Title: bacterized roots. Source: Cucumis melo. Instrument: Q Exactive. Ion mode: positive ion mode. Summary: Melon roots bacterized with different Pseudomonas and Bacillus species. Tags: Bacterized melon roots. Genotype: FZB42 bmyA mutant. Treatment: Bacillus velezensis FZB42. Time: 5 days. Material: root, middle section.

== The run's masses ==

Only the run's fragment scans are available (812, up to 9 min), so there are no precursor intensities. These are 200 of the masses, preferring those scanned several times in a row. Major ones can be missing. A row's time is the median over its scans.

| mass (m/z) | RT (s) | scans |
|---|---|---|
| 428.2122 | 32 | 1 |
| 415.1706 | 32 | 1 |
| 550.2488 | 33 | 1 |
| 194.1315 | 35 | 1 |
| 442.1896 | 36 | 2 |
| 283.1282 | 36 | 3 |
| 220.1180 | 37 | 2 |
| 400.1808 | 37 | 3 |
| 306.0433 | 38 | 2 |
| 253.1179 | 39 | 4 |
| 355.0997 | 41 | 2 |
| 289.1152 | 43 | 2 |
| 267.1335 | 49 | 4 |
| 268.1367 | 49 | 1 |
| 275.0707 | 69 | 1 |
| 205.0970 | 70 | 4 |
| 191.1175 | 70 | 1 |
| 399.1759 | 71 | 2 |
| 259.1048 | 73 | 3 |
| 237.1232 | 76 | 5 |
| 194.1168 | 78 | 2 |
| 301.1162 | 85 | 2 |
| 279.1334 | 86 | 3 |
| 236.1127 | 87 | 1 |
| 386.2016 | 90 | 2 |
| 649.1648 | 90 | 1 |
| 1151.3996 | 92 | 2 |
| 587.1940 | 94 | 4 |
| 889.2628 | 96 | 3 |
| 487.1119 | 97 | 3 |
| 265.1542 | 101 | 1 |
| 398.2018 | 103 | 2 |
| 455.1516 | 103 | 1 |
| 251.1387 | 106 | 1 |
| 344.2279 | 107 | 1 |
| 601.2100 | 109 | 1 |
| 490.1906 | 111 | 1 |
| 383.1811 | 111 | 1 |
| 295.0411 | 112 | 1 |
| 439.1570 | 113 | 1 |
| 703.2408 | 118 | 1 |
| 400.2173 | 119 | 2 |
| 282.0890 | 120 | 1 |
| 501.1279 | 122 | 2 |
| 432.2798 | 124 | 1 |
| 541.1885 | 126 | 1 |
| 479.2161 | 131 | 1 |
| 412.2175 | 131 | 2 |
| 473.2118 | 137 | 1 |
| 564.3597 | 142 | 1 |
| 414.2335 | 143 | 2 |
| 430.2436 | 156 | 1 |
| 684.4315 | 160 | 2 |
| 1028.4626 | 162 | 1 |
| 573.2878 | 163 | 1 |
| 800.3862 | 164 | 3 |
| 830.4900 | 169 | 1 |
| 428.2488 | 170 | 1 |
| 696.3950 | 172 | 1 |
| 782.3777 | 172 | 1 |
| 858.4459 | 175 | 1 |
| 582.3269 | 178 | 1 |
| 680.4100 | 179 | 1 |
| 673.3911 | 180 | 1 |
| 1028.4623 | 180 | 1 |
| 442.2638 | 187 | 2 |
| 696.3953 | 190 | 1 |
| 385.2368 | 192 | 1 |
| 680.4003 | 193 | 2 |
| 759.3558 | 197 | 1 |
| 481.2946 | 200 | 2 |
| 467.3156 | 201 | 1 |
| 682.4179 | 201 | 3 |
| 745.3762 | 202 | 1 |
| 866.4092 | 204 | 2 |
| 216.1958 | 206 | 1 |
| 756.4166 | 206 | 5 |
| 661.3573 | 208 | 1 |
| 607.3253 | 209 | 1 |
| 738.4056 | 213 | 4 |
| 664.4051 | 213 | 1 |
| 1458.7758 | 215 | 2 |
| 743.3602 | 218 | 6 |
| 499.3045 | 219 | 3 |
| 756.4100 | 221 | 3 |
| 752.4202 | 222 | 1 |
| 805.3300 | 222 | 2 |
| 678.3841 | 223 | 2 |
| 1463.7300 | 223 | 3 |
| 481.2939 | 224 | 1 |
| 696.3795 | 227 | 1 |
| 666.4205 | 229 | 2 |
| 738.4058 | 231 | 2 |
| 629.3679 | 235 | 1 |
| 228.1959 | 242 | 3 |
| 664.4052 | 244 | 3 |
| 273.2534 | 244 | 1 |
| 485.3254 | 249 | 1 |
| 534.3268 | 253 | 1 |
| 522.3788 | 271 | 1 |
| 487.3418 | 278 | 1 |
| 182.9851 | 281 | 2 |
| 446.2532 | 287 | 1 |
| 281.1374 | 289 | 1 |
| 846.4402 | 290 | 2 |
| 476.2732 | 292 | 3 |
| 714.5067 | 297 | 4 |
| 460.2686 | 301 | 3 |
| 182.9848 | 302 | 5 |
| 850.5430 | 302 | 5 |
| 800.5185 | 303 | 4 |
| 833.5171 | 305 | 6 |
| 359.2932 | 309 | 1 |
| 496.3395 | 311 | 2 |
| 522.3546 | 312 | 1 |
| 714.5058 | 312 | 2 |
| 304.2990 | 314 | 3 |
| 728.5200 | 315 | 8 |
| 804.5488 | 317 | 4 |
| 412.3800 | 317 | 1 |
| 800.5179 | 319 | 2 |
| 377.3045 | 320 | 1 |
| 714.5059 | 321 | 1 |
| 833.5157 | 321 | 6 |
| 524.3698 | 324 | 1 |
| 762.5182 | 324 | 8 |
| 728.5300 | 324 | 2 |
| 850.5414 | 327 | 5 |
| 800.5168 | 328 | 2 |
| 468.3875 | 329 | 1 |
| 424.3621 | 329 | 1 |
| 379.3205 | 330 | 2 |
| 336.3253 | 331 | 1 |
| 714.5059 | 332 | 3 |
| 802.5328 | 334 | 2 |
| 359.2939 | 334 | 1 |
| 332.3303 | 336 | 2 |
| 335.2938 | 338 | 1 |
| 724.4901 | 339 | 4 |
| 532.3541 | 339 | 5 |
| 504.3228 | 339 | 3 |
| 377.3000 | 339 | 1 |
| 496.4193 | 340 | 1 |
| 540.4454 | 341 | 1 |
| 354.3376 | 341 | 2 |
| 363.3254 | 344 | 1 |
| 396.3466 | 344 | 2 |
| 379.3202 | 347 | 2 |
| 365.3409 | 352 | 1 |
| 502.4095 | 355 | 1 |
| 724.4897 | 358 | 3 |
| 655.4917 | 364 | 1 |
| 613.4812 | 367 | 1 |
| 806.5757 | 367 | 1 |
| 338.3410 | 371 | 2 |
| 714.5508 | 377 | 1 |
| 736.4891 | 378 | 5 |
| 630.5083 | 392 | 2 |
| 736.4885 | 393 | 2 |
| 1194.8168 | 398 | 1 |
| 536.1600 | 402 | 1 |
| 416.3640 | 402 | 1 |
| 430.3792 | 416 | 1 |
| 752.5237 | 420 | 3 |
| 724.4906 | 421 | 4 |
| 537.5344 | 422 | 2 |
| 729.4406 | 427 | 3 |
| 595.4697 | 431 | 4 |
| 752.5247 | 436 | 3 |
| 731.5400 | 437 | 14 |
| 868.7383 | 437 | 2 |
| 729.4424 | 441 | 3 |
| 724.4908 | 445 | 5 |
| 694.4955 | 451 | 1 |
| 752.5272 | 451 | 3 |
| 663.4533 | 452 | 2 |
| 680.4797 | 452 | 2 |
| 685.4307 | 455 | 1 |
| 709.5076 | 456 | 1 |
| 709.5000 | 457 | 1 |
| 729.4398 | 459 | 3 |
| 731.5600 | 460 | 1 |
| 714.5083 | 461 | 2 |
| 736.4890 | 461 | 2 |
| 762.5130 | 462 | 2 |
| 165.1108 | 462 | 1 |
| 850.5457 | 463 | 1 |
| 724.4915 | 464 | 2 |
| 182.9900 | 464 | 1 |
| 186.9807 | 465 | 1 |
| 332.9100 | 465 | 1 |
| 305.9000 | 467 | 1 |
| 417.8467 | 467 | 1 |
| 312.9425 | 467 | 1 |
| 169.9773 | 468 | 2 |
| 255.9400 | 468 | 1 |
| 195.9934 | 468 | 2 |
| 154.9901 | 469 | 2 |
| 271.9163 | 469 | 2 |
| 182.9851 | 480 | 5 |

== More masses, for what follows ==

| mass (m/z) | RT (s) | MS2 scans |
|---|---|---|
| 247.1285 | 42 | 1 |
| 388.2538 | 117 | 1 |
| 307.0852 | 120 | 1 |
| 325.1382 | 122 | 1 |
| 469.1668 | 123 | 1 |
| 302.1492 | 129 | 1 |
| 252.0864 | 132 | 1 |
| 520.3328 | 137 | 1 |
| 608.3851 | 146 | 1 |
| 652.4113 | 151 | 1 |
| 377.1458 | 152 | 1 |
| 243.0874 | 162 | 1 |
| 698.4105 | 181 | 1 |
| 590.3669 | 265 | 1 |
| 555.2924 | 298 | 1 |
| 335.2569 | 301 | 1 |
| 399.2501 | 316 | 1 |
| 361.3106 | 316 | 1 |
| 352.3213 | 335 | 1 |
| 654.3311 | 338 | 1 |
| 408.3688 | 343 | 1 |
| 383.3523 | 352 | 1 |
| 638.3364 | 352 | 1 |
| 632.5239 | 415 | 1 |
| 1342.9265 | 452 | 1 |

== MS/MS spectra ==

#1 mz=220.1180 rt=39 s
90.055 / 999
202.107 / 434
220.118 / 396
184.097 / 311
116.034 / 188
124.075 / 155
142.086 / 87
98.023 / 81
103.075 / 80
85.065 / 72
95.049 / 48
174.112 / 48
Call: pantothenic acid, C9H17NO5, [M+H]+, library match (level 2). SMILES CC(C)(CO)C(O)C(=O)NCCC(=O)O.
Annotated peaks:
- m/z 85.065 C5H9O+
- m/z 90.055 C3H8NO2+
- m/z 95.049 C6H7O+
- m/z 98.023 C4H4NO2+
- m/z 103.075 C5H11O2+ (*C(O)C(C)(C)CO)
- m/z 116.034 C4H6NO3+ (*C(=O)NCCC(=O)O)
- m/z 124.075 C7H10NO+
- m/z 142.086 C7H12NO2+ (C2H6O3 lost)
- m/z 174.112 C8H16NO3+ (CH2O2 lost)
- m/z 184.097 C9H14NO3+ (2 H2O lost)
- m/z 202.107 C9H16NO4+ (H2O lost)
- m/z 220.118 C9H18NO5+ (precursor)

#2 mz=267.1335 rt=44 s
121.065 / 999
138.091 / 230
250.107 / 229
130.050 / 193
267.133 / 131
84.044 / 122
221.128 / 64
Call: Likely gamma-glutamyltyramine, NC(CCC(=O)NCCc1ccc(O)cc1)C(=O)O (C13H18N2O4, [M+H]+). Confidence 0.72.
Candidates for C13H18N2O4 [M+H]+, with the chance of each:
- gamma-glutamyltyramine, NC(CCC(=O)NCCc1ccc(O)cc1)C(=O)O (72%)
- NC(=O)CCC(NCCc1ccc(O)cc1)C(=O)O (3%)
- none of these (25%)
Annotated peaks:
- m/z 84.044 C4H6NO+
- m/z 121.065 C8H9O+ (*CCc1ccc(O)cc1)
- m/z 130.050 C5H8NO3+ (*C(=O)CCC(N)C(=O)O)
- m/z 138.091 C8H12NO+ (*NCCc1ccc(O)cc1)
- m/z 221.128 C12H17N2O2+ (CH2O2 lost)
- m/z 250.107 C13H16NO4+ (NH3 lost)
- m/z 267.133 C13H19N2O4+ (precursor)

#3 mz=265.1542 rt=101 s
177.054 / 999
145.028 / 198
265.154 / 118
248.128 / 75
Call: C14H20N2O3, seen as [M+H]+; assigned to Feruloylputrescine, COc1cc(C=CC(=O)NCCCCN)ccc1O. Confidence 0.99.
Candidates for C14H20N2O3 [M+H]+, with the chance of each:
- Feruloylputrescine, COc1cc(C=CC(=O)NCCCCN)ccc1O (99%)
- none of these (1%)
Annotated peaks:
- m/z 145.028 C9H5O2+
- m/z 177.054 C10H9O3+ feruloyl acylium
- m/z 248.128 C14H18NO3+ (NH3 lost)
- m/z 265.154 C14H21N2O3+ (precursor)

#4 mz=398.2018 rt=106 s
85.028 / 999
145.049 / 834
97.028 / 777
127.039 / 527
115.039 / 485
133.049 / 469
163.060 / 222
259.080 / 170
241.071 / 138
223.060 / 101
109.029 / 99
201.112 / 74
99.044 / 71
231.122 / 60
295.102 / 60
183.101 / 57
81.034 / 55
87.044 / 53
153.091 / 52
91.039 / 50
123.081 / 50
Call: [M+NH4]+ of C16H28O10; a weak lead is C=C(C)CCOC1OC(COC2OCC(O)C(O)C2O)C(O)C(O)C1O or something close to it. Confidence 0.52.
Candidates for C16H28O10 [M+NH4]+, with the chance of each:
- C=C(C)CCOC1OC(COC2OCC(O)C(O)C2O)C(O)C(O)C1O (8%)
- C=C(C)CCOC1OC(COC2OC(CO)C(O)C2O)C(O)C(O)C1O (5%)
- CCC=CCOC1OC(COC2OCC(O)C(O)C2O)C(O)C(O)C1O (5%)
- none of these (82%)
Annotated peaks:
- m/z 81.034 C5H5O+
- m/z 85.028 C4H5O2+
- m/z 87.044 C4H7O2+
- m/z 91.039 C3H7O3+
- m/z 97.028 C5H5O2+
- m/z 99.044 C5H7O2+
- m/z 109.029 C6H5O2+
- m/z 115.039 C5H7O3+
- m/z 123.081 C8H11O+
- m/z 127.039 C6H7O3+
- m/z 133.049 C5H9O4+
- m/z 145.049 C6H9O4+
- m/z 153.091 C9H13O2+
- m/z 163.060 C6H11O5+
- m/z 183.101 C10H15O3+
- m/z 201.112 C10H17O4+
- m/z 231.122 C11H19O5+
- m/z 295.102 C11H19O9+

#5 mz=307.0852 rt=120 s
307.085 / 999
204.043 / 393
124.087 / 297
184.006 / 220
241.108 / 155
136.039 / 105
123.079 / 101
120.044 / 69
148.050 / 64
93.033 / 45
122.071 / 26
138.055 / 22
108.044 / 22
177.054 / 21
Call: Likely Cc1cc(C)nc(NS(=O)(=O)c2ccc(NC=O)cc2)n1 (C13H14N4O3S, [M+H]+). Confidence 0.73.
Candidates for C13H14N4O3S [M+H]+, with the chance of each:
- Cc1cc(C)nc(NS(=O)(=O)c2ccc(NC=O)cc2)n1 (73%)
- none of these (27%)
Annotated peaks:
- m/z 93.033 C6H5O+
- m/z 108.044 C6H6NO+
- m/z 120.044 C7H6NO+ (*c1ccc(NC=O)cc1)
- m/z 122.071 C6H8N3+ (*Nc1nc(C)cc(C)n1)
- m/z 123.079 C6H9N3+•
- m/z 124.087 C6H10N3+ (*Nc1nc(C)cc(C)n1)
- m/z 136.039 C7H6NO2+
- m/z 138.055 C7H8NO2+
- m/z 148.050 C7H6N3O+
- m/z 177.054 C10H9O3+
- m/z 184.006 C7H6NO3S+ (*S(=O)(=O)c1ccc(NC=O)cc1)
- m/z 204.043 C6H10N3O3S+
- m/z 241.108 C13H13N4O+ (H2O2S lost)
- m/z 307.085 C13H15N4O3S+ (precursor)

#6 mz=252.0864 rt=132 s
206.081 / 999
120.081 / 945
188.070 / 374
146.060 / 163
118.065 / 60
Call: Likely n-carboxyacetyl-d-phenylalanine, O=C(O)CC(=O)NC(Cc1ccccc1)C(=O)O (C12H13NO5, [M+H]+). Confidence 0.75. Class: Carboxylic acids and derivatives.
Candidates for C12H13NO5 [M+H]+, with the chance of each:
- n-carboxyacetyl-d-phenylalanine, O=C(O)CC(=O)NC(Cc1ccccc1)C(=O)O (75%)
- none of these (25%)
Annotated peaks:
- m/z 118.065 C8H8N+
- m/z 120.081 C8H10N+ phenylalanine immonium
- m/z 146.060 C9H8NO+
- m/z 188.070 C11H10NO2+ (CH2O2 + H2O lost)
- m/z 206.081 C11H12NO3+ (CH2O2 lost)

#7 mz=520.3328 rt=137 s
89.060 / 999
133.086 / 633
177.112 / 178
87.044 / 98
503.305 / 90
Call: Level 2: undecaethylene glycol | C22H46O12 | [M+NH4]+ | C(COCCOCCO)OCCOCCOCCOCCOCCOCCOCCOCCO.
Annotated peaks:
- m/z 87.044 C4H7O2+
- m/z 89.060 C4H9O2+ (*CCOCCO)
- m/z 133.086 C6H13O3+ (*CCOCCOCCO)
- m/z 177.112 C8H17O4+ (*CCOCCOCCOCCO)
- m/z 503.305 C22H47O12+ (NH3 lost)

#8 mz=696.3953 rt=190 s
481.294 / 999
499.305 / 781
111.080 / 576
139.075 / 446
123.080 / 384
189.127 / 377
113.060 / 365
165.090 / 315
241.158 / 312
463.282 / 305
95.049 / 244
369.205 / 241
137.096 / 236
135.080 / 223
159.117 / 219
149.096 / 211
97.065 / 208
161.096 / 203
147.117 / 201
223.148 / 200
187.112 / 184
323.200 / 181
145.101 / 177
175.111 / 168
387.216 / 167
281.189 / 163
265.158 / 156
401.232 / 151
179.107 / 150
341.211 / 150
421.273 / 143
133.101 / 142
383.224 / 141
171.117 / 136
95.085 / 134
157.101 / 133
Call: Formula C36H54O12, ion [M+NH4]+. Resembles arvenin III (C1(C)(C)C(=O)C(OC2OC(CO)C(O)C(O)C2O)CC2C1=CCC1C2(C)C(=O)CC2(C)C(C(C)(O)C(=O)C=CC(C)(C)O)C(O)CC12C) but not peak for peak; possibly an isomer.
Annotated peaks:
- m/z 95.049 C6H7O+
- m/z 95.085 C7H11+
- m/z 97.065 C6H9O+
- m/z 111.080 C7H11O+
- m/z 113.060 C6H9O2+
- m/z 123.080 C8H11O+
- m/z 133.101 C10H13+
- m/z 135.080 C9H11O+
- m/z 137.096 C9H13O+
- m/z 139.075 C8H11O2+
- m/z 145.101 C11H13+
- m/z 147.117 C11H15+
- m/z 149.096 C10H13O+
- m/z 157.101 C12H13+
- m/z 159.117 C12H15+
- m/z 161.096 C11H13O+
- m/z 171.117 C13H15+
- m/z 175.111 C12H15O+
- m/z 187.112 C13H15O+
- m/z 189.127 C13H17O+
- m/z 223.148 C17H19+
- m/z 241.158 C17H21O+
- m/z 341.211 C22H29O3+
- m/z 369.205 C23H29O4+
- m/z 387.216 C23H31O5+
- m/z 499.305 C30H43O6+

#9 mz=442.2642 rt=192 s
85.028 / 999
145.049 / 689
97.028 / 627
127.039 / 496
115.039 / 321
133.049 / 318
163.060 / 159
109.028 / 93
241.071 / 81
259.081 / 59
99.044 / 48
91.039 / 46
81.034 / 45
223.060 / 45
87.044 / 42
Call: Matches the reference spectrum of 2-octoxy-6-[[(2S,3R,4S,5R)-3,4,5-trihydroxyoxan-2-yl]oxymethyl]oxane-3,4,5-triol. Formula C19H36O10, ion [M+NH4]+, structure CCCCCCCCOC1OC(COC2OCC(O)C(O)C2O)C(O)C(O)C1O. Isomers are not excluded.
Annotated peaks:
- m/z 85.028 C4H5O2+
- m/z 87.044 C4H7O2+
- m/z 91.039 C3H7O3+
- m/z 97.028 C5H5O2+
- m/z 99.044 C5H7O2+
- m/z 109.028 C6H5O2+
- m/z 115.039 C5H7O3+
- m/z 127.039 C6H7O3+
- m/z 133.049 C5H9O4+
- m/z 145.049 C6H9O4+
- m/z 163.060 C6H11O5+
- m/z 223.060 C11H11O5+
- m/z 241.071 C11H13O6+

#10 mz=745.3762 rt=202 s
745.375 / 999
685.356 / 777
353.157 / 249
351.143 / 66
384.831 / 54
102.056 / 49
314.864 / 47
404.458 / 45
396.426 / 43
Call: [M+Na]+ of C38H58O13; a weak lead is CC(=O)OC(C)(C)C=CC(=O)C(C)(O)C1C(O)CC2(C)C3CC=C4C(CC(OC5OC(CO)C(O)C(O)C5O)C(O)C4(C)C)C3(C)C(=O)CC12C or something close to it. Confidence 0.51.
Candidates for C38H58O13 [M+Na]+, with the chance of each:
- CC(=O)OC(C)(C)C=CC(=O)C(C)(O)C1C(O)CC2(C)C3CC=C4C(CC(OC5OC(CO)C(O)C(O)C5O)C(O)C4(C)C)C3(C)C(=O)CC12C (37%)
- CC(=O)OC(C)(C)C=CC(=O)C(C)(O)C1C(O)CC2(C)C3CC=C4C(CC(O)C(OC5OC(CO)C(O)C(O)C5O)C4(C)C)C3(C)C(=O)CC12C (in silico) (4%)
- none of these (59%)
Annotated peaks:
- m/z 353.157 C16H26NaO7+
- m/z 745.375 C38H58NaO13+ (precursor)

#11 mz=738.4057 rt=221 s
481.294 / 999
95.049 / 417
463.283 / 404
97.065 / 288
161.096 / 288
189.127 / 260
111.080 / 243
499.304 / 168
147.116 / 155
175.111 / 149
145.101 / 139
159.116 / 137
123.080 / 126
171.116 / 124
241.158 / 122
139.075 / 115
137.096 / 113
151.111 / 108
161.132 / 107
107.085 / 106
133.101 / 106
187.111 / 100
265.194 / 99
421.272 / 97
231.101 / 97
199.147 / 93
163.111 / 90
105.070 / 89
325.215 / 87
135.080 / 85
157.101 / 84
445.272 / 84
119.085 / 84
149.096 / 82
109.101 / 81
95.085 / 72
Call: [M+NH4]+, C38H56O13, CC(=O)OC(C)(C)C=CC(=O)C(C)(O)C1C(O)CC2(C)C3CC=C4C(CC(OC5OC(CO)C(O)C(O)C5O)C(=O)C4(C)C)C3(C)C(=O)CC12C, Cucurbitacin B 2-O-beta-D-glucoside [level 2] A positional isomer or stereoisomer could give the same spectrum.
Annotated peaks:
- m/z 95.049 C6H7O+
- m/z 95.085 C7H11+
- m/z 97.065 C6H9O+
- m/z 107.085 C8H11+
- m/z 109.101 C8H13+
- m/z 111.080 C7H11O+
- m/z 119.085 C9H11+
- m/z 123.080 C8H11O+
- m/z 133.101 C10H13+
- m/z 135.080 C9H11O+
- m/z 137.096 C9H13O+
- m/z 139.075 C8H11O2+
- m/z 145.101 C11H13+
- m/z 147.116 C11H15+
- m/z 149.096 C10H13O+
- m/z 151.111 C10H15O+
- m/z 157.101 C12H13+
- m/z 159.116 C12H15+
- m/z 161.096 C11H13O+
- m/z 161.132 C12H17+
- m/z 163.111 C11H15O+
- m/z 171.116 C13H15+
- m/z 175.111 C12H15O+
- m/z 187.111 C13H15O+
- m/z 189.127 C13H17O+
- m/z 199.147 C15H19+
- m/z 231.101 C14H15O3+
- m/z 241.158 C17H21O+
- m/z 265.194 C20H25+
- m/z 325.215 C22H29O2+
- m/z 421.272 C28H37O3+
- m/z 481.294 C30H41O5+

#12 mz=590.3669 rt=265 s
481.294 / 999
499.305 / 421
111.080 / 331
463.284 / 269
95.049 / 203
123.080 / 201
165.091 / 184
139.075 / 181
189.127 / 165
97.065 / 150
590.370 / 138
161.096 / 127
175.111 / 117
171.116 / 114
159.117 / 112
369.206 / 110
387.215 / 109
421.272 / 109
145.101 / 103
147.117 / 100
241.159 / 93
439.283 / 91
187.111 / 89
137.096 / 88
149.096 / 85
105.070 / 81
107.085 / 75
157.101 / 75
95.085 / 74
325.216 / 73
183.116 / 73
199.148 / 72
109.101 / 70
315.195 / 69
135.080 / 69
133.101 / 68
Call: Tentatively CCC(=O)OC(C)(C)C=CC(=O)C(C)(O)C1C(O)CC2(C)C3CC=C4C(CC(O)C(=O)C4(C)C)C3(C)C(=O)CC12C (C33H48O8, [M+NH4]+). Confidence 0.62.
Candidates for C33H48O8 [M+NH4]+, with the chance of each:
- CCC(=O)OC(C)(C)C=CC(=O)C(C)(O)C1C(O)CC2(C)C3CC=C4C(CC(O)C(=O)C4(C)C)C3(C)C(=O)CC12C (62%)
- none of these (38%)
Annotated peaks:
- m/z 95.049 C6H7O+
- m/z 95.085 C7H11+
- m/z 97.065 C6H9O+
- m/z 105.070 C8H9+
- m/z 107.085 C8H11+
- m/z 109.101 C8H13+
- m/z 111.080 C7H11O+
- m/z 123.080 C8H11O+
- m/z 133.101 C10H13+
- m/z 135.080 C9H11O+
- m/z 137.096 C9H13O+
- m/z 139.075 C8H11O2+
- m/z 145.101 C11H13+
- m/z 147.117 C11H15+
- m/z 149.096 C10H13O+
- m/z 157.101 C12H13+
- m/z 159.117 C12H15+
- m/z 161.096 C11H13O+
- m/z 165.091 C10H13O2+
- m/z 171.116 C13H15+
- m/z 175.111 C12H15O+
- m/z 183.116 C14H15+
- m/z 187.111 C13H15O+
- m/z 189.127 C13H17O+
- m/z 199.148 C15H19+
- m/z 241.159 C17H21O+
- m/z 315.195 C20H27O3+
- m/z 325.216 C22H29O2+
- m/z 369.206 C23H29O4+
- m/z 387.215 C23H31O5+
- m/z 439.283 C28H39O4+
- m/z 463.284 C30H39O4+
- m/z 481.294 C30H41O5+
- m/z 499.305 C30H43O6+ (C3H9NO2 lost)
- m/z 590.370 C33H52NO8+ (precursor)

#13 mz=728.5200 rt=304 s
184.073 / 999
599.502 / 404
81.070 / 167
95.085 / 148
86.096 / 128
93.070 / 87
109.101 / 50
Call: Lipid: PC 32:3 (C40H74NO8P, [M+H]+). Sum composition; the individual chains are not resolved.
Annotated peaks:
- m/z 81.070 C6H9+
- m/z 86.096 C5H12N+
- m/z 93.070 C7H9+
- m/z 95.085 C7H11+
- m/z 109.101 C8H13+
- m/z 184.073 C5H15NO4P+
- m/z 599.502 C39H67O4+

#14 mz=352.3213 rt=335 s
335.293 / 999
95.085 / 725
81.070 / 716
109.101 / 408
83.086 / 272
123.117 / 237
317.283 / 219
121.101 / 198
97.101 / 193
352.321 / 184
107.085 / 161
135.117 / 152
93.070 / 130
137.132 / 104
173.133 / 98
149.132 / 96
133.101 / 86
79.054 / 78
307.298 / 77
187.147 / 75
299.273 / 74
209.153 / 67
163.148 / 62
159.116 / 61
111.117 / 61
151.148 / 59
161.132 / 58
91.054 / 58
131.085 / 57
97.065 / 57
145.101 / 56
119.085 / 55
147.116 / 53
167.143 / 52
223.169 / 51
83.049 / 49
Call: Tentatively the lipid FA 22:3 (C22H38O2, [M+NH4]+). Confidence 0.55.
Annotated peaks:
- m/z 79.054 C6H7+
- m/z 81.070 C6H9+
- m/z 83.049 C5H7O+
- m/z 83.086 C6H11+
- m/z 91.054 C7H7+
- m/z 93.070 C7H9+
- m/z 95.085 C7H11+
- m/z 97.065 C6H9O+
- m/z 97.101 C7H13+
- m/z 107.085 C8H11+
- m/z 109.101 C8H13+
- m/z 111.117 C8H15+
- m/z 119.085 C9H11+
- m/z 121.101 C9H13+
- m/z 123.117 C9H15+
- m/z 131.085 C10H11+
- m/z 133.101 C10H13+
- m/z 135.117 C10H15+
- m/z 137.132 C10H17+
- m/z 145.101 C11H13+
- m/z 147.116 C11H15+
- m/z 149.132 C11H17+
- m/z 151.148 C11H19+
- m/z 159.116 C12H15+
- m/z 161.132 C12H17+
- m/z 163.148 C12H19+
- m/z 167.143 C11H19O+
- m/z 173.133 C13H17+
- m/z 187.147 C14H19+
- m/z 209.153 C13H21O2+
- m/z 223.169 C14H23O2+
- m/z 299.273 C22H35+ (2 H2O + NH3 lost)
- m/z 307.298 C21H39O+ (CH3NO lost)
- m/z 317.283 C22H37O+ (H2O + NH3 lost)
- m/z 335.293 C22H39O2+ (NH3 lost)
- m/z 352.321 C22H42NO2+ (precursor)

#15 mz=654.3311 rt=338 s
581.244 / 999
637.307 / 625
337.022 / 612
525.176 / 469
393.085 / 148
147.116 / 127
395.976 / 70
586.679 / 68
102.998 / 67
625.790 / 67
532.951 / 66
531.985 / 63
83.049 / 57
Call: Tentatively CC(C)(C)c1ccc(OP2(=O)OCC3(CO2)COP(=O)(Oc2ccc(C(C)(C)C)cc2C(C)(C)C)OC3)c(C(C)(C)C)c1 (C33H50O8P2, [M+NH4]+). Confidence 0.65. Class: Organic phosphoric acids and derivatives.
Candidates for C33H50O8P2 [M+NH4]+, with the chance of each:
- CC(C)(C)c1ccc(OP2(=O)OCC3(CO2)COP(=O)(Oc2ccc(C(C)(C)C)cc2C(C)(C)C)OC3)c(C(C)(C)C)c1 (65%)
- none of these (35%)
Annotated peaks:
- m/z 83.049 C5H7O+
- m/z 147.116 C11H15+
- m/z 337.022 C11H15O8P2+
- m/z 393.085 C15H23O8P2+
- m/z 581.244 C29H43O8P2+ (C4H11N lost)
- m/z 637.307 C33H51O8P2+ (NH3 lost)

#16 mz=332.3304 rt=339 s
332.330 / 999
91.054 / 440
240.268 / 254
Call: Benzyl-dimethyl-tetradecylammonium, CCCCCCCCCCCCCC[N+](C)(C)Cc1ccccc1 or a close isomer (C23H42N, [M]+). Confidence 0.97. Class: Benzene and substituted derivatives.
Annotated peaks:
- m/z 91.054 C7H7+
- m/z 240.268 C16H34N+ (C7H8 lost)
- m/z 332.330 C23H42N+ (precursor)

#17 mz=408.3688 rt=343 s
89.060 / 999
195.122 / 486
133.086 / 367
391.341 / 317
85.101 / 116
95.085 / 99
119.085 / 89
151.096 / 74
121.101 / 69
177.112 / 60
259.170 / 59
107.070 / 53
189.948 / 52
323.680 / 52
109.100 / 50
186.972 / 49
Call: [M+NH4]+ of C22H46O5; a weak lead is 2-[2-[2-(2-tetradecoxyethoxy)ethoxy]ethoxy]ethanol, CCCCCCCCCCCCCCOCCOCCOCCOCCO or something close to it. Confidence 0.67. Class: Organooxygen compounds.
Annotated peaks:
- m/z 85.101 C6H13+
- m/z 95.085 C7H11+
- m/z 107.070 C4H11O3+
- m/z 109.100 C8H13+
- m/z 119.085 C9H11+
- m/z 121.101 C9H13+
- m/z 151.096 C6H15O4+
- m/z 195.122 C8H19O5+
- m/z 391.341 C22H47O5+ (NH3 lost)

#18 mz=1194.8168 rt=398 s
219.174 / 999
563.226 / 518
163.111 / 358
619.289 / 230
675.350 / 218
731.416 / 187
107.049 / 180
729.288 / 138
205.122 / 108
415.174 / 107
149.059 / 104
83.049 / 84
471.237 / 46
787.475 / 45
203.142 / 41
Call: Likely Antioxidant 1010, CC(C)(C)c1cc(CCC(=O)OCC(COC(=O)CCc2cc(C(C)(C)C)c(O)c(C(C)(C)C)c2)(COC(=O)CCc2cc(C(C)(C)C)c(O)c(C(C)(C)C)c2)COC(=O)CCc2cc(C(C)(C)C)c(O)c(C(C)(C)C)c2)cc(C(C)(C)C)c1O (C73H108O12, [M+NH4]+). Confidence 0.85.
Candidates for C73H108O12 [M+NH4]+, with the chance of each:
- Antioxidant 1010, CC(C)(C)c1cc(CCC(=O)OCC(COC(=O)CCc2cc(C(C)(C)C)c(O)c(C(C)(C)C)c2)(COC(=O)CCc2cc(C(C)(C)C)c(O)c(C(C)(C)C)c2)COC(=O)CCc2cc(C(C)(C)C)c(O)c(C(C)(C)C)c2)cc(C(C)(C)C)c1O (85%)
- none of these (15%)
Annotated peaks:
- m/z 83.049 C5H7O+
- m/z 107.049 C7H7O+ hydroxybenzyl
- m/z 149.059 C9H9O2+
- m/z 163.111 C11H15O+
- m/z 203.142 C14H19O+
- m/z 205.122 C13H17O2+
- m/z 219.174 C15H23O+ (*Cc1cc(C(C)(C)C)c(O)c(C(C)(C)C)c1)
- m/z 415.174 C23H27O7+
- m/z 471.237 C27H35O7+
- m/z 675.350 C40H51O9+
- m/z 729.288 C41H45O12+
- m/z 731.416 C44H59O9+
- m/z 787.475 C48H67O9+

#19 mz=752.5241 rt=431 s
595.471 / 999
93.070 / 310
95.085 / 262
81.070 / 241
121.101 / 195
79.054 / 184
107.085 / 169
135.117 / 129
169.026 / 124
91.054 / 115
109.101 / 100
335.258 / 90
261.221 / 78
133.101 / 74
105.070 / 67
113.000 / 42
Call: [M+NH4]+ of C42H71O8P; a weak lead is CCC=CCC=CCC=CCC=CCCCCC(=O)OC(COC(=O)CCCCCCCC=CCC=CCCCCCC)COP(=O)(O)OCC or something close to it. Confidence 0.52.
Annotated peaks:
- m/z 79.054 C6H7+
- m/z 81.070 C6H9+
- m/z 91.054 C7H7+
- m/z 93.070 C7H9+
- m/z 95.085 C7H11+
- m/z 105.070 C8H9+
- m/z 107.085 C8H11+
- m/z 109.101 C8H13+
- m/z 113.000 CH6O4P+
- m/z 121.101 C9H13+
- m/z 133.101 C10H13+
- m/z 135.117 C10H15+
- m/z 169.026 C4H10O5P+
- m/z 261.221 C18H29O+
- m/z 335.258 C21H35O3+

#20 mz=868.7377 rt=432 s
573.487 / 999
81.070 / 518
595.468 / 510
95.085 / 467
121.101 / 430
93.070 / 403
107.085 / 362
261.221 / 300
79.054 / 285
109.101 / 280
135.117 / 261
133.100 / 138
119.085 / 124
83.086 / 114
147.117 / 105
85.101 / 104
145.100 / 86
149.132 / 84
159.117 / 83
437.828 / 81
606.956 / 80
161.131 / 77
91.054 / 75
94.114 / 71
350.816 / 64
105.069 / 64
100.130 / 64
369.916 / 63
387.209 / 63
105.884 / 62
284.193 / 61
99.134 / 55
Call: Lipid: TG 52:6 (C55H94O6, [M+NH4]+).
Annotated peaks:
- m/z 79.054 C6H7+
- m/z 81.070 C6H9+
- m/z 83.086 C6H11+
- m/z 85.101 C6H13+
- m/z 91.054 C7H7+
- m/z 93.070 C7H9+
- m/z 95.085 C7H11+
- m/z 105.069 C8H9+
- m/z 107.085 C8H11+
- m/z 109.101 C8H13+
- m/z 119.085 C9H11+
- m/z 121.101 C9H13+
- m/z 133.100 C10H13+
- m/z 135.117 C10H15+
- m/z 145.100 C11H13+
- m/z 147.117 C11H15+
- m/z 149.132 C11H17+
- m/z 159.117 C12H15+
- m/z 161.131 C12H17+
- m/z 261.221 C18H29O+
- m/z 573.487 C37H65O4+
- m/z 595.468 C39H63O4+

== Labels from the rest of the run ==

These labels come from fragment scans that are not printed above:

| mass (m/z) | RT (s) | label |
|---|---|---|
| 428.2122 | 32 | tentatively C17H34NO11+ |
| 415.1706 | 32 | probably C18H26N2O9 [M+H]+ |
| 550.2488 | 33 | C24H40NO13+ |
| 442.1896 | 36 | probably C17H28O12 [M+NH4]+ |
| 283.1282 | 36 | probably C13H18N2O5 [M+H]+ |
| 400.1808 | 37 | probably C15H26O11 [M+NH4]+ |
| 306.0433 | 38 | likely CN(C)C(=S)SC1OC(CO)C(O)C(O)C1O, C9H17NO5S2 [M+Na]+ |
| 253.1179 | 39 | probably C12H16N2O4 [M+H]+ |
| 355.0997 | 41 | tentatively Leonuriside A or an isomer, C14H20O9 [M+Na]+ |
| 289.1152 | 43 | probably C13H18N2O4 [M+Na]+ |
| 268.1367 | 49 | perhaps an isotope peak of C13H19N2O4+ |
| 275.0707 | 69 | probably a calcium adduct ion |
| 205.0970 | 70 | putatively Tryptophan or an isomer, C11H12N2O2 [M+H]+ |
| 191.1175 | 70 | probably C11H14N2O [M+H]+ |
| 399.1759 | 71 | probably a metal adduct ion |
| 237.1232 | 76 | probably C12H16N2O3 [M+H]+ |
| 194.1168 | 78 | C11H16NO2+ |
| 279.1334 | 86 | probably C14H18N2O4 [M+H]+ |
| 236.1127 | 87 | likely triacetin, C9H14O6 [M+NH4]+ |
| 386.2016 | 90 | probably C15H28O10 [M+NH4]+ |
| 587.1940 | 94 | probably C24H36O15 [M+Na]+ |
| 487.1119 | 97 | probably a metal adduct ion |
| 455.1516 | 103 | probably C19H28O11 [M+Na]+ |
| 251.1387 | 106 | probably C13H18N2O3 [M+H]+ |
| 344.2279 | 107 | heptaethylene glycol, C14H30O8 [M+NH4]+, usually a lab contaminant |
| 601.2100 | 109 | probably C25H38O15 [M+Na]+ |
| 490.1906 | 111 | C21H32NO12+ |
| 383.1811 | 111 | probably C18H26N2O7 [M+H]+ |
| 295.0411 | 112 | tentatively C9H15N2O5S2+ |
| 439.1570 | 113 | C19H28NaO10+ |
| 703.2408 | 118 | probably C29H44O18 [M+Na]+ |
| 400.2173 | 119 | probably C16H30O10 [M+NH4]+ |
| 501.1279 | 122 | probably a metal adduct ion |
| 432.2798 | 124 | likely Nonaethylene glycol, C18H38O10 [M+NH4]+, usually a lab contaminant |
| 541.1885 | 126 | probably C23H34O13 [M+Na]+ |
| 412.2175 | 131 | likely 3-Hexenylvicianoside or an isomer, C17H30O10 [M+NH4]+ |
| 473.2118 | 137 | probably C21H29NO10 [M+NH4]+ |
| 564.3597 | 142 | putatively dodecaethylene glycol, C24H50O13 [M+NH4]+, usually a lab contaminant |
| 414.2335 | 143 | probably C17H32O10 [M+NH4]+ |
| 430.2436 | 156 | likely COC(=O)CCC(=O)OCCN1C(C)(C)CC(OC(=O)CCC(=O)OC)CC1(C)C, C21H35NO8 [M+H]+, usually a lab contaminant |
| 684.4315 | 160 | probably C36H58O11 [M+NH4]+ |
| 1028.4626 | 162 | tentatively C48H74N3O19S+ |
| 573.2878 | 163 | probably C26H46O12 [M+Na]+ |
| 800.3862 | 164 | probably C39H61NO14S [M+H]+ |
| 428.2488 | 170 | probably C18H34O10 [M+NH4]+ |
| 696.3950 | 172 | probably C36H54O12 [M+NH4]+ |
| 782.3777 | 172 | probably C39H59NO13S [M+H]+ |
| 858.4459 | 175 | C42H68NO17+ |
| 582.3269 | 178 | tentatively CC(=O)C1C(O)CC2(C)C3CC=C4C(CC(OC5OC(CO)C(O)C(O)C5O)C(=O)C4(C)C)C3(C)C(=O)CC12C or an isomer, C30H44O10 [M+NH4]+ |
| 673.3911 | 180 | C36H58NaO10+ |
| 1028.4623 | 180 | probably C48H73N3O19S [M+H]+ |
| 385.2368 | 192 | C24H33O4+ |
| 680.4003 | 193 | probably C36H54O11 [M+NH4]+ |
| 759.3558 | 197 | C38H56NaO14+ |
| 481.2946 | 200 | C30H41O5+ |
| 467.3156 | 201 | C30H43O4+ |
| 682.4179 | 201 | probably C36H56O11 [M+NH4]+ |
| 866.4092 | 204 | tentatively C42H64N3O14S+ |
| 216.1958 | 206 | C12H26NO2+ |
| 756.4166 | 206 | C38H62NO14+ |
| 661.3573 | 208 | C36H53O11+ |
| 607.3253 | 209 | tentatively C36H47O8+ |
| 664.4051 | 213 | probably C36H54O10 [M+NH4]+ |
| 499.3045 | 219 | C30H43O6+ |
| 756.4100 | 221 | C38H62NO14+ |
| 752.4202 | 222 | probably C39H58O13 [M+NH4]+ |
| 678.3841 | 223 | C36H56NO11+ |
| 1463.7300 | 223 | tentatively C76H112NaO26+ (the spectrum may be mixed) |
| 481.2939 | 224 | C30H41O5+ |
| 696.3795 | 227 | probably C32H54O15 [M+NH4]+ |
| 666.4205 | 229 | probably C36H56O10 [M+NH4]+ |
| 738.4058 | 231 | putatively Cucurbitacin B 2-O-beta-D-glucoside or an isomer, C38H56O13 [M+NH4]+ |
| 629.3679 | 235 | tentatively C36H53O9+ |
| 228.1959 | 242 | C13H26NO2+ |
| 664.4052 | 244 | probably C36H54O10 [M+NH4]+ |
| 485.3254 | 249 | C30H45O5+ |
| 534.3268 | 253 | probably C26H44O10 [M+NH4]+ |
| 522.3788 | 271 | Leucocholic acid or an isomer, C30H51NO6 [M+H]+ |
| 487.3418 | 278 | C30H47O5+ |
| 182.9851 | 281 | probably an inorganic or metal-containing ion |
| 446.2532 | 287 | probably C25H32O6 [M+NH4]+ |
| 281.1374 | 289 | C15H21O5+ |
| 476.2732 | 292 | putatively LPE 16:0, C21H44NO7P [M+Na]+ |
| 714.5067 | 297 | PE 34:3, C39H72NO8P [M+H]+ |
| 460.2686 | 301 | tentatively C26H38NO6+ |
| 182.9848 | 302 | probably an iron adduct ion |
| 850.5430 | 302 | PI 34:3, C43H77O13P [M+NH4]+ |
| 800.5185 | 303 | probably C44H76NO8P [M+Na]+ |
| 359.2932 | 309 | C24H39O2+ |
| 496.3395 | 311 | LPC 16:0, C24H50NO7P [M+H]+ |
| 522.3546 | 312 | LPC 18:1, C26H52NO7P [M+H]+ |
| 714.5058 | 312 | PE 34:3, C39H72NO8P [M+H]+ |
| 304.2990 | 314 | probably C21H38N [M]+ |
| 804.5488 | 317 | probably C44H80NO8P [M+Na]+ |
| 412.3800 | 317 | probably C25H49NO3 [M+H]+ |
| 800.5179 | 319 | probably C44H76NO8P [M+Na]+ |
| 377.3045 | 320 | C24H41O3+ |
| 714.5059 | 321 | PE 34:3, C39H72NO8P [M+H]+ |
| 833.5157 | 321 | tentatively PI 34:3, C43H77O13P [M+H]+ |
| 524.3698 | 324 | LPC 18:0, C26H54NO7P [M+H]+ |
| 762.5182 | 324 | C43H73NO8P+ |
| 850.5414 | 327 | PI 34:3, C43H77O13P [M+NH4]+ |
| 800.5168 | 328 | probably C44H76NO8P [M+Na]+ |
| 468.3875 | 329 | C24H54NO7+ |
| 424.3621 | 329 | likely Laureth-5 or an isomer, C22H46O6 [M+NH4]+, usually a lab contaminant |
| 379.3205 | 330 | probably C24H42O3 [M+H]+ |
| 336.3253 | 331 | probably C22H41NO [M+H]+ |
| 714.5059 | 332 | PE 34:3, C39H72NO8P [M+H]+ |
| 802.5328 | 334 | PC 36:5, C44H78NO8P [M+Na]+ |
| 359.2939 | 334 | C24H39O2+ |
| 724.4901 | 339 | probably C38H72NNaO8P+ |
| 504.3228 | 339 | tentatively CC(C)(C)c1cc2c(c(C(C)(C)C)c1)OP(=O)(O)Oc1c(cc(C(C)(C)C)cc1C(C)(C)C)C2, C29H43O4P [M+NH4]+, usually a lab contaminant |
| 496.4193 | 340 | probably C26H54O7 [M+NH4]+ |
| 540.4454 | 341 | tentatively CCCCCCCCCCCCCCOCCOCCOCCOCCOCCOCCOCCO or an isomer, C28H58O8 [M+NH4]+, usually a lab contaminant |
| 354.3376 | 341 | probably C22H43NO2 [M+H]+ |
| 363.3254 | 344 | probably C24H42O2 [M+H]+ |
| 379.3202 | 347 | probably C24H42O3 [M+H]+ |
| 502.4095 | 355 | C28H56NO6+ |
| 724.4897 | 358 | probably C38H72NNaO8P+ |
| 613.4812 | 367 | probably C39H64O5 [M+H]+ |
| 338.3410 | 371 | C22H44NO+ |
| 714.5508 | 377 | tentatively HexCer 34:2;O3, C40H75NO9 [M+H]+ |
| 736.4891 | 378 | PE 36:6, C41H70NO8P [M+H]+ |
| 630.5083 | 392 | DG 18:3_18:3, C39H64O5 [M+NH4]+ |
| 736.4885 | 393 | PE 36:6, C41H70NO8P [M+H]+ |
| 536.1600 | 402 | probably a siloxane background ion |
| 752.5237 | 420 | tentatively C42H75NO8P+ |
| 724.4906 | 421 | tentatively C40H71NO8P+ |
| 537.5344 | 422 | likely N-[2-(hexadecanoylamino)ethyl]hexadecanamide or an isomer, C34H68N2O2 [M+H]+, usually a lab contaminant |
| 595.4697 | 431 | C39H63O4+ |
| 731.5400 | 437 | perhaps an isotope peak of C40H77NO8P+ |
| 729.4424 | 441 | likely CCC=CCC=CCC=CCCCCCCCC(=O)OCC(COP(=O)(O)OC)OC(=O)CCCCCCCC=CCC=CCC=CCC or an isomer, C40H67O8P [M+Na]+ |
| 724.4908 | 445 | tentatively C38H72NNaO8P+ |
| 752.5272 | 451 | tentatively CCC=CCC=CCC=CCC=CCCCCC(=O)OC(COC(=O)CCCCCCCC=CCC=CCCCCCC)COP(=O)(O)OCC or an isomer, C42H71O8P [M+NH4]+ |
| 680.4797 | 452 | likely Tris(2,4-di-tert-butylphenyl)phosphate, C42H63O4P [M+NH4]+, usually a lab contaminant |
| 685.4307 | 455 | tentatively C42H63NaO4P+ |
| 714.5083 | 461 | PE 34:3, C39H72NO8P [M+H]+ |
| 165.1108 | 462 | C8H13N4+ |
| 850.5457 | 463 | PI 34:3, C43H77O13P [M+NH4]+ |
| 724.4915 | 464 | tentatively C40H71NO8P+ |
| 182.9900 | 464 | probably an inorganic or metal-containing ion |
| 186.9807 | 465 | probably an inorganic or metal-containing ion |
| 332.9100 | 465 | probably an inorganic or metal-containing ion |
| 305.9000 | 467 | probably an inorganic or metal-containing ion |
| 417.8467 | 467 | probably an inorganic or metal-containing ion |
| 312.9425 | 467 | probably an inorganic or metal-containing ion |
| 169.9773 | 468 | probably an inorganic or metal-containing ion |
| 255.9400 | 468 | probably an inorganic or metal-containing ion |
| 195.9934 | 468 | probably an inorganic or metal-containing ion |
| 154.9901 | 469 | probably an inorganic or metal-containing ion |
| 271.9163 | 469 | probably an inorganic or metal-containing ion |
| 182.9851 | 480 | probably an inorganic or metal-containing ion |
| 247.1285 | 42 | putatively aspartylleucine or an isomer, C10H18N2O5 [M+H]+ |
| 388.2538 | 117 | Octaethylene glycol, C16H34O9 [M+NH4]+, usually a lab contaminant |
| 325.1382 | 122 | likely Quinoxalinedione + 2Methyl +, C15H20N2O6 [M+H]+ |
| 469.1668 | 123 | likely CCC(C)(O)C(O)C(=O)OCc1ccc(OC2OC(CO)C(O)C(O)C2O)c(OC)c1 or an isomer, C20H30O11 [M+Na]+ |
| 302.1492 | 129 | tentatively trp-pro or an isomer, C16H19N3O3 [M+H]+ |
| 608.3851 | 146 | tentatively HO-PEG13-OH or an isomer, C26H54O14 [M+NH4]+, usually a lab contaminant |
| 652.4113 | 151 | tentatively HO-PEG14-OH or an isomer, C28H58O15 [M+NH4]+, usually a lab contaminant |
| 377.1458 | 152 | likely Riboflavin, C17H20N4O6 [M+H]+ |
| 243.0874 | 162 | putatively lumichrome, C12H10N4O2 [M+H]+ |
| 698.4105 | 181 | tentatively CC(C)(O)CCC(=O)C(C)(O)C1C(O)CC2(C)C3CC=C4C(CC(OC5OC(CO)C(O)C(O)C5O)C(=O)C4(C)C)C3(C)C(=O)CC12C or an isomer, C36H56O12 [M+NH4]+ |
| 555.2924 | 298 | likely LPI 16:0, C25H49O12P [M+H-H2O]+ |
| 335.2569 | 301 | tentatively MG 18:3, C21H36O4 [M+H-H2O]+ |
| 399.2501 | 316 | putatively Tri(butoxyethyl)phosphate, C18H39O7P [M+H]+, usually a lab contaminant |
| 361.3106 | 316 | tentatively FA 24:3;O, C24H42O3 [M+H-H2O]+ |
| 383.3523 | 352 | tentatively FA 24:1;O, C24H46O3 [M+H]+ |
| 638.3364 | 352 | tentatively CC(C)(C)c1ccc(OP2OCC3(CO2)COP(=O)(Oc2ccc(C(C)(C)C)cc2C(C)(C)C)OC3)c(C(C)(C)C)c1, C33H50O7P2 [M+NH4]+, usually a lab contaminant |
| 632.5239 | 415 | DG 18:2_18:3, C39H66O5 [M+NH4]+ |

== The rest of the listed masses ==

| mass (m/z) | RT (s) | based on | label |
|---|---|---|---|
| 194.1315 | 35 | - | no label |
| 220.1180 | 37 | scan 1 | putatively pantothenic acid, C9H17NO5 [M+H]+ |
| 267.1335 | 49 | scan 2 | likely gamma-glutamyltyramine, C13H18N2O4 [M+H]+ |
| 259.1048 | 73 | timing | probably [M+Na]+ of the molecule that gives 237.1232 (C12H16N2O3) |
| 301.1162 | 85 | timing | probably [M+Na]+ of the molecule that gives 279.1334 (C14H18N2O4) |
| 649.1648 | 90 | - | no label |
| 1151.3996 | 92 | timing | probably [2M+Na]+ of the molecule that gives 587.1940 (C24H36O15) |
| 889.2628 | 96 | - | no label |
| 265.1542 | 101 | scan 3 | Feruloylputrescine, C14H20N2O3 [M+H]+ |
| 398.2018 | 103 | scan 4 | tentatively C=C(C)CCOC1OC(COC2OCC(O)C(O)C2O)C(O)C(O)C1O or an isomer, C16H28O10 [M+NH4]+ |
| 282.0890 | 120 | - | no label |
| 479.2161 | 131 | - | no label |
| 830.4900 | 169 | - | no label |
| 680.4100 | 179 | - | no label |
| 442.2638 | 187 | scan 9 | putatively 2-octoxy-6-[[(2S,3R,4S,5R)-3,4,5-trihydroxyoxan-2-yl]oxymethyl]oxane-3,4,5-triol or an isomer, C19H36O10 [M+NH4]+ |
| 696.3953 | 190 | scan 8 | tentatively arvenin III or an isomer, C36H54O12 [M+NH4]+ |
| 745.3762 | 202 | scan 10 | tentatively CC(=O)OC(C)(C)C=CC(=O)C(C)(O)C1C(O)CC2(C)C3CC=C4C(CC(OC5OC(CO)C(O)C(O)C5O)C(O)C4(C)C)C3(C)C(=O)CC12C or an isomer, C38H58O13 [M+Na]+ |
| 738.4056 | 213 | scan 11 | putatively Cucurbitacin B 2-O-beta-D-glucoside or an isomer, C38H56O13 [M+NH4]+ |
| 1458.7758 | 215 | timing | probably [2M+NH4]+ of the molecule that gives 738.4056 (putatively Cucurbitacin B 2-O-beta-D-glucoside or an isomer) |
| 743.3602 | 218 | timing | probably [M+Na]+ of the molecule that gives 738.4056 (putatively Cucurbitacin B 2-O-beta-D-glucoside or an isomer) |
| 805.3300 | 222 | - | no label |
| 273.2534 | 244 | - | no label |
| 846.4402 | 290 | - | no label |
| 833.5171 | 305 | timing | probably [M+H]+ of the molecule that gives 850.5430 (PI 34:3) |
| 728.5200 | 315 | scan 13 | PC 32:3, C40H74NO8P [M+H]+ |
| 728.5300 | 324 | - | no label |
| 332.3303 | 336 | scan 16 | Benzyl-dimethyl-tetradecylammonium or an isomer, C23H42N [M]+, usually a lab contaminant |
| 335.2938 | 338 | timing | probably [M+H]+ of the molecule that gives 352.3213 (tentatively FA 22:3) |
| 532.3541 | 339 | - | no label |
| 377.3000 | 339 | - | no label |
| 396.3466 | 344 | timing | probably [M+NH4]+ of the molecule that gives 379.3202 (C24H42O3) |
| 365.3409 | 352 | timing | probably [M+H-H2O]+ of the molecule that gives 383.3523 (tentatively FA 24:1;O) |
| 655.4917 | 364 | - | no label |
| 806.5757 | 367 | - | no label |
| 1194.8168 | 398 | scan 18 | likely Antioxidant 1010, C73H108O12 [M+NH4]+, usually a lab contaminant |
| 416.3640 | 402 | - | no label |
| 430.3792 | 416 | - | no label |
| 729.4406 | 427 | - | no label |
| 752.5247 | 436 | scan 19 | tentatively CCC=CCC=CCC=CCC=CCCCCC(=O)OC(COC(=O)CCCCCCCC=CCC=CCCCCCC)COP(=O)(O)OCC or an isomer, C42H71O8P [M+NH4]+ |
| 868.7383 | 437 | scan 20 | TG 52:6, C55H94O6 [M+NH4]+ |
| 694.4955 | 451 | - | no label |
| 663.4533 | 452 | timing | probably [M+H]+ of the molecule that gives 680.4797 (likely Tris(2,4-di-tert-butylphenyl)phosphate), usually a lab contaminant |
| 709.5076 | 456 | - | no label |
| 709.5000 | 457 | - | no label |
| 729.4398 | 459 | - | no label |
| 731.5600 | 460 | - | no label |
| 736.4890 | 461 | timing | probably [M+Na]+ of the molecule that gives 714.5083 (PE 34:3) |
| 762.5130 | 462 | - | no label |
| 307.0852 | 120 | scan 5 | likely Cc1cc(C)nc(NS(=O)(=O)c2ccc(NC=O)cc2)n1, C13H14N4O3S [M+H]+ |
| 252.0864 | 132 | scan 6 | likely n-carboxyacetyl-d-phenylalanine, C12H13NO5 [M+H]+ |
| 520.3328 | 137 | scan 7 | putatively undecaethylene glycol, C22H46O12 [M+NH4]+, usually a lab contaminant |
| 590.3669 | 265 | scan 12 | tentatively CCC(=O)OC(C)(C)C=CC(=O)C(C)(O)C1C(O)CC2(C)C3CC=C4C(CC(O)C(=O)C4(C)C)C3(C)C(=O)CC12C, C33H48O8 [M+NH4]+ |
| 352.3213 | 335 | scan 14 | tentatively FA 22:3, C22H38O2 [M+NH4]+ |
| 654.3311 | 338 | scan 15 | tentatively CC(C)(C)c1ccc(OP2(=O)OCC3(CO2)COP(=O)(Oc2ccc(C(C)(C)C)cc2C(C)(C)C)OC3)c(C(C)(C)C)c1, C33H50O8P2 [M+NH4]+, usually a lab contaminant |
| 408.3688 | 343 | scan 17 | tentatively 2-[2-[2-(2-tetradecoxyethoxy)ethoxy]ethoxy]ethanol or an isomer, C22H46O5 [M+NH4]+, usually a lab contaminant |
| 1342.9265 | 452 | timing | probably [2M+NH4]+ of the molecule that gives 680.4797 (likely Tris(2,4-di-tert-butylphenyl)phosphate), usually a lab contaminant |

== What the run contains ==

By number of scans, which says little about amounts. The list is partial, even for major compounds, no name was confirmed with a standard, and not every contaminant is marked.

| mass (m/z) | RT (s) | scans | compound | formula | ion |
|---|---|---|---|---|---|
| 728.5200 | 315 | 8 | PC 32:3 | C40H74NO8P | [M+H]+ |
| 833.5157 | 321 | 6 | tentatively PI 34:3 | C43H77O13P | [M+H]+ |
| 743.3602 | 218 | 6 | putatively Cucurbitacin B 2-O-beta-D-glucoside or an isomer | C38H56O13 | probably [M+Na]+ |
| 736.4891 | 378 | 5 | PE 36:6 | C41H70NO8P | [M+H]+ |
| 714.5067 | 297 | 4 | PE 34:3 | C39H72NO8P | [M+H]+ |
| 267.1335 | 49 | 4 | likely gamma-glutamyltyramine | C13H18N2O4 | [M+H]+ |
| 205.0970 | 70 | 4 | putatively Tryptophan or an isomer | C11H12N2O2 | [M+H]+ |
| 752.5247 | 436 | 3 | tentatively CCC=CCC=CCC=CCC=CCCCCC(=O)OC(COC(=O)CCCCCCCC=CCC=CCCCCCC)COP(=O)(O)OCC or an isomer | C42H71O8P | [M+NH4]+ |
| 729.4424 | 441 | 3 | likely CCC=CCC=CCC=CCCCCCCCC(=O)OCC(COP(=O)(O)OC)OC(=O)CCCCCCCC=CCC=CCC=CCC or an isomer | C40H67O8P | [M+Na]+ |
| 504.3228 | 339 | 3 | tentatively CC(C)(C)c1cc2c(c(C(C)(C)C)c1)OP(=O)(O)Oc1c(cc(C(C)(C)C)cc1C(C)(C)C)C2, usually a lab contaminant | C29H43O4P | [M+NH4]+ |
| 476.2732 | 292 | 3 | putatively LPE 16:0 | C21H44NO7P | [M+Na]+ |
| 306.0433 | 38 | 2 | likely CN(C)C(=S)SC1OC(CO)C(O)C(O)C1O | C9H17NO5S2 | [M+Na]+ |
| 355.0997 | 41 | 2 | tentatively Leonuriside A or an isomer | C14H20O9 | [M+Na]+ |
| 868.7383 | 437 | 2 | TG 52:6 | C55H94O6 | [M+NH4]+ |
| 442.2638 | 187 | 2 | putatively 2-octoxy-6-[[(2S,3R,4S,5R)-3,4,5-trihydroxyoxan-2-yl]oxymethyl]oxane-3,4,5-triol or an isomer | C19H36O10 | [M+NH4]+ |
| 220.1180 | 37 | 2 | putatively pantothenic acid | C9H17NO5 | [M+H]+ |
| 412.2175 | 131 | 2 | likely 3-Hexenylvicianoside or an isomer | C17H30O10 | [M+NH4]+ |
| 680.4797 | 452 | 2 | likely Tris(2,4-di-tert-butylphenyl)phosphate, usually a lab contaminant | C42H63O4P | [M+NH4]+ |
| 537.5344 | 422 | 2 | likely N-[2-(hexadecanoylamino)ethyl]hexadecanamide or an isomer, usually a lab contaminant | C34H68N2O2 | [M+H]+ |
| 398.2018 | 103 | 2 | tentatively C=C(C)CCOC1OC(COC2OCC(O)C(O)C2O)C(O)C(O)C1O or an isomer | C16H28O10 | [M+NH4]+ |
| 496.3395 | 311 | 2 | LPC 16:0 | C24H50NO7P | [M+H]+ |
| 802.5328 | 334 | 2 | PC 36:5 | C44H78NO8P | [M+Na]+ |
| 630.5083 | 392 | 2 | DG 18:3_18:3 | C39H64O5 | [M+NH4]+ |
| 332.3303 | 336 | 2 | Benzyl-dimethyl-tetradecylammonium or an isomer, usually a lab contaminant | C23H42N | [M]+ |
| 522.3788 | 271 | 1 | Leucocholic acid or an isomer | C30H51NO6 | [M+H]+ |
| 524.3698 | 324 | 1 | LPC 18:0 | C26H54NO7P | [M+H]+ |
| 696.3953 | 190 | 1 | tentatively arvenin III or an isomer | C36H54O12 | [M+NH4]+ |
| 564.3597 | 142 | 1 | putatively dodecaethylene glycol, usually a lab contaminant | C24H50O13 | [M+NH4]+ |
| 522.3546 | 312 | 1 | LPC 18:1 | C26H52NO7P | [M+H]+ |
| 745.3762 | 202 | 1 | tentatively CC(=O)OC(C)(C)C=CC(=O)C(C)(O)C1C(O)CC2(C)C3CC=C4C(CC(OC5OC(CO)C(O)C(O)C5O)C(O)C4(C)C)C3(C)C(=O)CC12C or an isomer | C38H58O13 | [M+Na]+ |
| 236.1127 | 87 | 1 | likely triacetin | C9H14O6 | [M+NH4]+ |
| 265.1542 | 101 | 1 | Feruloylputrescine | C14H20N2O3 | [M+H]+ |
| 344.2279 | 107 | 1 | heptaethylene glycol, usually a lab contaminant | C14H30O8 | [M+NH4]+ |
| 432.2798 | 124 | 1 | likely Nonaethylene glycol, usually a lab contaminant | C18H38O10 | [M+NH4]+ |
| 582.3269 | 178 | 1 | tentatively CC(=O)C1C(O)CC2(C)C3CC=C4C(CC(OC5OC(CO)C(O)C(O)C5O)C(=O)C4(C)C)C3(C)C(=O)CC12C or an isomer | C30H44O10 | [M+NH4]+ |
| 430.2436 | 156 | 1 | likely COC(=O)CCC(=O)OCCN1C(C)(C)CC(OC(=O)CCC(=O)OC)CC1(C)C, usually a lab contaminant | C21H35NO8 | [M+H]+ |
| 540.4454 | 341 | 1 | tentatively CCCCCCCCCCCCCCOCCOCCOCCOCCOCCOCCOCCO or an isomer, usually a lab contaminant | C28H58O8 | [M+NH4]+ |
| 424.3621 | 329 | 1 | likely Laureth-5 or an isomer, usually a lab contaminant | C22H46O6 | [M+NH4]+ |
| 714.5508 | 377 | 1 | tentatively HexCer 34:2;O3 | C40H75NO9 | [M+H]+ |
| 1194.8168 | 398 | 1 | likely Antioxidant 1010, usually a lab contaminant | C73H108O12 | [M+NH4]+ |
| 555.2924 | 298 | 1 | likely LPI 16:0 | C25H49O12P | [M+H-H2O]+ |
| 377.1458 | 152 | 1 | likely Riboflavin | C17H20N4O6 | [M+H]+ |
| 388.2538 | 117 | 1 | Octaethylene glycol, usually a lab contaminant | C16H34O9 | [M+NH4]+ |
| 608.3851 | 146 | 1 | tentatively HO-PEG13-OH or an isomer, usually a lab contaminant | C26H54O14 | [M+NH4]+ |
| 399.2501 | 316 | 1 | putatively Tri(butoxyethyl)phosphate, usually a lab contaminant | C18H39O7P | [M+H]+ |
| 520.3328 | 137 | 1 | putatively undecaethylene glycol, usually a lab contaminant | C22H46O12 | [M+NH4]+ |
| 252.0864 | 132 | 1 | likely n-carboxyacetyl-d-phenylalanine | C12H13NO5 | [M+H]+ |
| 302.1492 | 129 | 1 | tentatively trp-pro or an isomer | C16H19N3O3 | [M+H]+ |
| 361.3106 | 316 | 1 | tentatively FA 24:3;O | C24H42O3 | [M+H-H2O]+ |
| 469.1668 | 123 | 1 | likely CCC(C)(O)C(O)C(=O)OCc1ccc(OC2OC(CO)C(O)C(O)C2O)c(OC)c1 or an isomer | C20H30O11 | [M+Na]+ |
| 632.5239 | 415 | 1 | DG 18:2_18:3 | C39H66O5 | [M+NH4]+ |
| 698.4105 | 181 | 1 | tentatively CC(C)(O)CCC(=O)C(C)(O)C1C(O)CC2(C)C3CC=C4C(CC(OC5OC(CO)C(O)C(O)C5O)C(=O)C4(C)C)C3(C)C(=O)CC12C or an isomer | C36H56O12 | [M+NH4]+ |
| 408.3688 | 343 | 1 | tentatively 2-[2-[2-(2-tetradecoxyethoxy)ethoxy]ethoxy]ethanol or an isomer, usually a lab contaminant | C22H46O5 | [M+NH4]+ |
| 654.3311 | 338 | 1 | tentatively CC(C)(C)c1ccc(OP2(=O)OCC3(CO2)COP(=O)(Oc2ccc(C(C)(C)C)cc2C(C)(C)C)OC3)c(C(C)(C)C)c1, usually a lab contaminant | C33H50O8P2 | [M+NH4]+ |
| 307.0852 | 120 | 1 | likely Cc1cc(C)nc(NS(=O)(=O)c2ccc(NC=O)cc2)n1 | C13H14N4O3S | [M+H]+ |
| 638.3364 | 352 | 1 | tentatively CC(C)(C)c1ccc(OP2OCC3(CO2)COP(=O)(Oc2ccc(C(C)(C)C)cc2C(C)(C)C)OC3)c(C(C)(C)C)c1, usually a lab contaminant | C33H50O7P2 | [M+NH4]+ |
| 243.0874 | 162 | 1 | putatively lumichrome | C12H10N4O2 | [M+H]+ |
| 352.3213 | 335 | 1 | tentatively FA 22:3 | C22H38O2 | [M+NH4]+ |
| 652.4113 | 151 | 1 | tentatively HO-PEG14-OH or an isomer, usually a lab contaminant | C28H58O15 | [M+NH4]+ |
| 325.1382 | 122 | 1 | likely Quinoxalinedione + 2Methyl + | C15H20N2O6 | [M+H]+ |
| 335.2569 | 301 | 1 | tentatively MG 18:3 | C21H36O4 | [M+H-H2O]+ |
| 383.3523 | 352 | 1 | tentatively FA 24:1;O | C24H46O3 | [M+H]+ |
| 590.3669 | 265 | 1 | tentatively CCC(=O)OC(C)(C)C=CC(=O)C(C)(O)C1C(O)CC2(C)C3CC=C4C(CC(O)C(=O)C4(C)C)C3(C)C(=O)CC12C | C33H48O8 | [M+NH4]+ |
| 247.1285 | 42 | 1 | putatively aspartylleucine or an isomer | C10H18N2O5 | [M+H]+ |